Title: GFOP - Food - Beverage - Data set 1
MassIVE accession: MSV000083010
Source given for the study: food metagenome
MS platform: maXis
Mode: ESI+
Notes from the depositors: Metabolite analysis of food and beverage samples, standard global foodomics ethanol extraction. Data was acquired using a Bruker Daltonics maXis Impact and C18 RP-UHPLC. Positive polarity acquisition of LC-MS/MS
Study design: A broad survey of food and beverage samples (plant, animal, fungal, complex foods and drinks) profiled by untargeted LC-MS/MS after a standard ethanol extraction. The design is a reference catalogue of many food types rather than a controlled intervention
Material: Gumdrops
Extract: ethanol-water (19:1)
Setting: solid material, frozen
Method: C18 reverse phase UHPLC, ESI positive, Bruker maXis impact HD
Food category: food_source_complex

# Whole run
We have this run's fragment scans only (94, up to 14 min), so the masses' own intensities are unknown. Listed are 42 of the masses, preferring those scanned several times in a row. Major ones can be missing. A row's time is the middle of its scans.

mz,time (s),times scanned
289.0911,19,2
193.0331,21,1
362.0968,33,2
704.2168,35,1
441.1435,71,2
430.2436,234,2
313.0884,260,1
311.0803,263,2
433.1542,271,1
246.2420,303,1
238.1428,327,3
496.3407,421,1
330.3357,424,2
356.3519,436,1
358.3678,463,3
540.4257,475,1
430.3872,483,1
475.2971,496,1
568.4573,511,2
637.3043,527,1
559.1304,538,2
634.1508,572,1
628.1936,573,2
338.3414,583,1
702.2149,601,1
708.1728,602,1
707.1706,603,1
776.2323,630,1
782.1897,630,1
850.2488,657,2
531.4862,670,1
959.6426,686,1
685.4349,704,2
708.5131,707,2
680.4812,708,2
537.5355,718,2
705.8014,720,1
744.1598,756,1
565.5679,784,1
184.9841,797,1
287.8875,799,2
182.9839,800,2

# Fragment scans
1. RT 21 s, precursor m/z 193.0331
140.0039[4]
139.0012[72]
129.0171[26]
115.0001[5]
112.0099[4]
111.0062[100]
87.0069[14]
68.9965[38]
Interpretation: C6H8O7, seen as [M+H]+. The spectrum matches Citric acid, O=C(O)CC(O)(CC(=O)O)C(=O)O (MSI level 2).
Peaks:
  68.9965 C3HO2+
  87.0069 C3H3O3+
  111.0062 C5H3O3+
  129.0171 C5H5O4+ (CH2O2 + H2O lost)

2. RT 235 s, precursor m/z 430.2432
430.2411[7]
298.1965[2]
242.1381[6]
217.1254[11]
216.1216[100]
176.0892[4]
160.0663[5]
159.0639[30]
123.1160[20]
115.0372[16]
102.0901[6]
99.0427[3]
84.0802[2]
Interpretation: [M+H]+ of C21H35NO8, probably COC(=O)CCC(=O)OCCN1C(C)(C)CC(OC(=O)CCC(=O)OC)CC1(C)C. (p = 0.78). Class: Carboxylic acids and derivatives.
Possible structures for C21H35NO8 [M+H]+ (probability):
  COC(=O)CCC(=O)OCCN1C(C)(C)CC(OC(=O)CCC(=O)OC)CC1(C)C (78%)
  not listed (22%)
Peaks:
  102.0901 C5H12NO+
  115.0372 C5H7O3+ from *C(=O)CCC(=O)OC
  123.1160 C9H15+
  159.0639 C7H11O4+ from *CCOC(=O)CCC(=O)OC
  176.0892 C7H14NO4+
  216.1216 C10H18NO4+
  430.2411 C21H36NO8+ precursor

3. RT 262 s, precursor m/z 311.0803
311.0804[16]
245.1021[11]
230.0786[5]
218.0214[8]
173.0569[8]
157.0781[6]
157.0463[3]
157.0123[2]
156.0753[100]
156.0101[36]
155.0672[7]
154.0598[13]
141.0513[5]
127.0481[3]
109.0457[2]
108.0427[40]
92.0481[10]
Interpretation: [M+H]+ of C12H14N4O4S, probably Sulfadimethoxine, COc1cc(NS(=O)(=O)c2ccc(N)cc2)nc(OC)n1. (p = 0.79). Class: Benzene and substituted derivatives.
Possible structures for C12H14N4O4S [M+H]+ (probability):
  Sulfadimethoxine, COc1cc(NS(=O)(=O)c2ccc(N)cc2)nc(OC)n1 (79%)
  sulphamoprine, COc1cc(OC)nc(NS(=O)(=O)c2ccc(N)cc2)n1 (9%)
  Sulfadoxine, COc1ncnc(NS(=O)(=O)c2ccc(N)cc2)c1OC (5%)
  not listed (7%)
Peaks:
  92.0481 C6H6N+ from *c1ccc(N)cc1
  108.0427 C6H6NO+
  154.0598 C6H8N3O2+ from *Nc1cc(OC)nc(OC)n1
  156.0101 C6H6NO2S+ from *S(=O)(=O)c1ccc(N)cc1
  156.0753 C6H10N3O2+ from *Nc1cc(OC)nc(OC)n1
  218.0214 C6H8N3O4S+ from *S(=O)(=O)Nc1cc(OC)nc(OC)n1
  311.0804 C12H15N4O4S+ precursor

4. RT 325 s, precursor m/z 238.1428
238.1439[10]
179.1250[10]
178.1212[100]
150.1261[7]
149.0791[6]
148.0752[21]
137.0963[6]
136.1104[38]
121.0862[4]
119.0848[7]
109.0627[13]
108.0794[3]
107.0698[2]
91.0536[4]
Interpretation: Ion C13H20NO3+, likely [M+H]+ of C13H19NO3; structure open. (p = 0.88).
Peaks:
  109.0627 C7H9O+
  119.0848 C9H11+
  136.1104 C9H14N+
  150.1261 C10H16N+ (C3H4O3 lost)
  178.1212 C11H16NO+ (C2H4O2 lost)
  238.1439 C13H20NO3+ precursor

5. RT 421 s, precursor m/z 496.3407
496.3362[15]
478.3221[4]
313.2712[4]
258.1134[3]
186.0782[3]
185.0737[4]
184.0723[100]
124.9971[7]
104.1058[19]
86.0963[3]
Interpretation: lysophosphatidylcholine; LPC 16:0; C24H50NO7P; [M+H]+.
Peaks:
  104.1058 C5H14NO+
  184.0723 C5H15NO4P+
  313.2712 C19H37O3+
  478.3221 C24H49NO6P+ (H2O lost)
  496.3362 C24H51NO7P+ precursor

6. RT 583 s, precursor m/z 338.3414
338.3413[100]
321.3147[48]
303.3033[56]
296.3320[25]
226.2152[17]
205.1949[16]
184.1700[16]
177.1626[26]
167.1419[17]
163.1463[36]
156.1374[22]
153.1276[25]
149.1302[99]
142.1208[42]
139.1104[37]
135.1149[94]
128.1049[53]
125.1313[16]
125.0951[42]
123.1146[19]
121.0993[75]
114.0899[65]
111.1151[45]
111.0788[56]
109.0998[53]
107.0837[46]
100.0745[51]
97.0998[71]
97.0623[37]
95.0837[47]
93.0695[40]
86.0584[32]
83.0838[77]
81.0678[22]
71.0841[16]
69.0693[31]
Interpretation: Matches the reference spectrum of FA 22:1 amide: C22H43NO, ion [M+H]+.
Peaks:
  69.0693 C5H9+
  71.0841 C5H11+
  83.0838 C6H11+
  86.0584 C4H8NO+
  93.0695 C7H9+
  95.0837 C7H11+
  97.0998 C7H13+
  100.0745 C5H10NO+
  107.0837 C8H11+
  109.0998 C8H13+
  111.0788 C7H11O+
  111.1151 C8H15+
  114.0899 C6H12NO+
  121.0993 C9H13+
  123.1146 C9H15+
  125.0951 C8H13O+
  125.1313 C9H17+
  128.1049 C7H14NO+
  135.1149 C10H15+
  139.1104 C9H15O+
  142.1208 C8H16NO+
  149.1302 C11H17+
  156.1374 C9H18NO+
  163.1463 C12H19+
  167.1419 C11H19O+
  177.1626 C13H21+
  226.2152 C14H28NO+
  338.3413 C22H44NO+ precursor

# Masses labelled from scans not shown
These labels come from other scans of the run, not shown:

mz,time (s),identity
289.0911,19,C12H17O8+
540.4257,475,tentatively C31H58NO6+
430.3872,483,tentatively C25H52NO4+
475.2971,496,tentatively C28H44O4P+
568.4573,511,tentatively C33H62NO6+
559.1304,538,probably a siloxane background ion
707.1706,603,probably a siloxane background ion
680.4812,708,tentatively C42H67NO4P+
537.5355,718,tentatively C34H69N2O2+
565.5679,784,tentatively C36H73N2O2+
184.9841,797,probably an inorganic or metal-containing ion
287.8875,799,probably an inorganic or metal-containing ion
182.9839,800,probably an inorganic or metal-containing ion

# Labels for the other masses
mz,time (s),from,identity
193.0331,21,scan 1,"putatively Citric acid, C6H8O7 [M+H]+"
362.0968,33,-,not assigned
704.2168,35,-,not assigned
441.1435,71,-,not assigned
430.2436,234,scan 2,"likely COC(=O)CCC(=O)OCCN1C(C)(C)CC(OC(=O)CCC(=O)OC)CC1(C)C, C21H35NO8 [M+H]+, usually a lab contaminant"
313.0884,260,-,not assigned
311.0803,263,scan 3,"likely Sulfadimethoxine, C12H14N4O4S [M+H]+, often an added standard"
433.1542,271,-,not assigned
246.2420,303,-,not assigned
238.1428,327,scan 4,probably C13H19NO3 [M+H]+
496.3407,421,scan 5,"LPC 16:0, C24H50NO7P [M+H]+"
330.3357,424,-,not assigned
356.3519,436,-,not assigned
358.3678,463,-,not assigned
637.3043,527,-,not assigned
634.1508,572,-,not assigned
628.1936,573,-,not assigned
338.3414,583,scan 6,"putatively FA 22:1 amide, C22H43NO [M+H]+, usually a lab contaminant"
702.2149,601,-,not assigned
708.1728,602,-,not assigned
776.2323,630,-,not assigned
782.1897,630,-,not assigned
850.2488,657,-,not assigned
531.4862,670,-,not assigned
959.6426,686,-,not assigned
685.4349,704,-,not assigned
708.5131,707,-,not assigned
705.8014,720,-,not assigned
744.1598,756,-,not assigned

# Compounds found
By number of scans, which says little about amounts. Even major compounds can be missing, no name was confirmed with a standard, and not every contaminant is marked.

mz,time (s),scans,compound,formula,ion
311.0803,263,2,"likely Sulfadimethoxine, often an added standard",C12H14N4O4S,[M+H]+
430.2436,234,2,"likely COC(=O)CCC(=O)OCCN1C(C)(C)CC(OC(=O)CCC(=O)OC)CC1(C)C, usually a lab contaminant",C21H35NO8,[M+H]+
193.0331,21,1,putatively Citric acid,C6H8O7,[M+H]+
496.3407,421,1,LPC 16:0,C24H50NO7P,[M+H]+
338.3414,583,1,"putatively FA 22:1 amide, usually a lab contaminant",C22H43NO,[M+H]+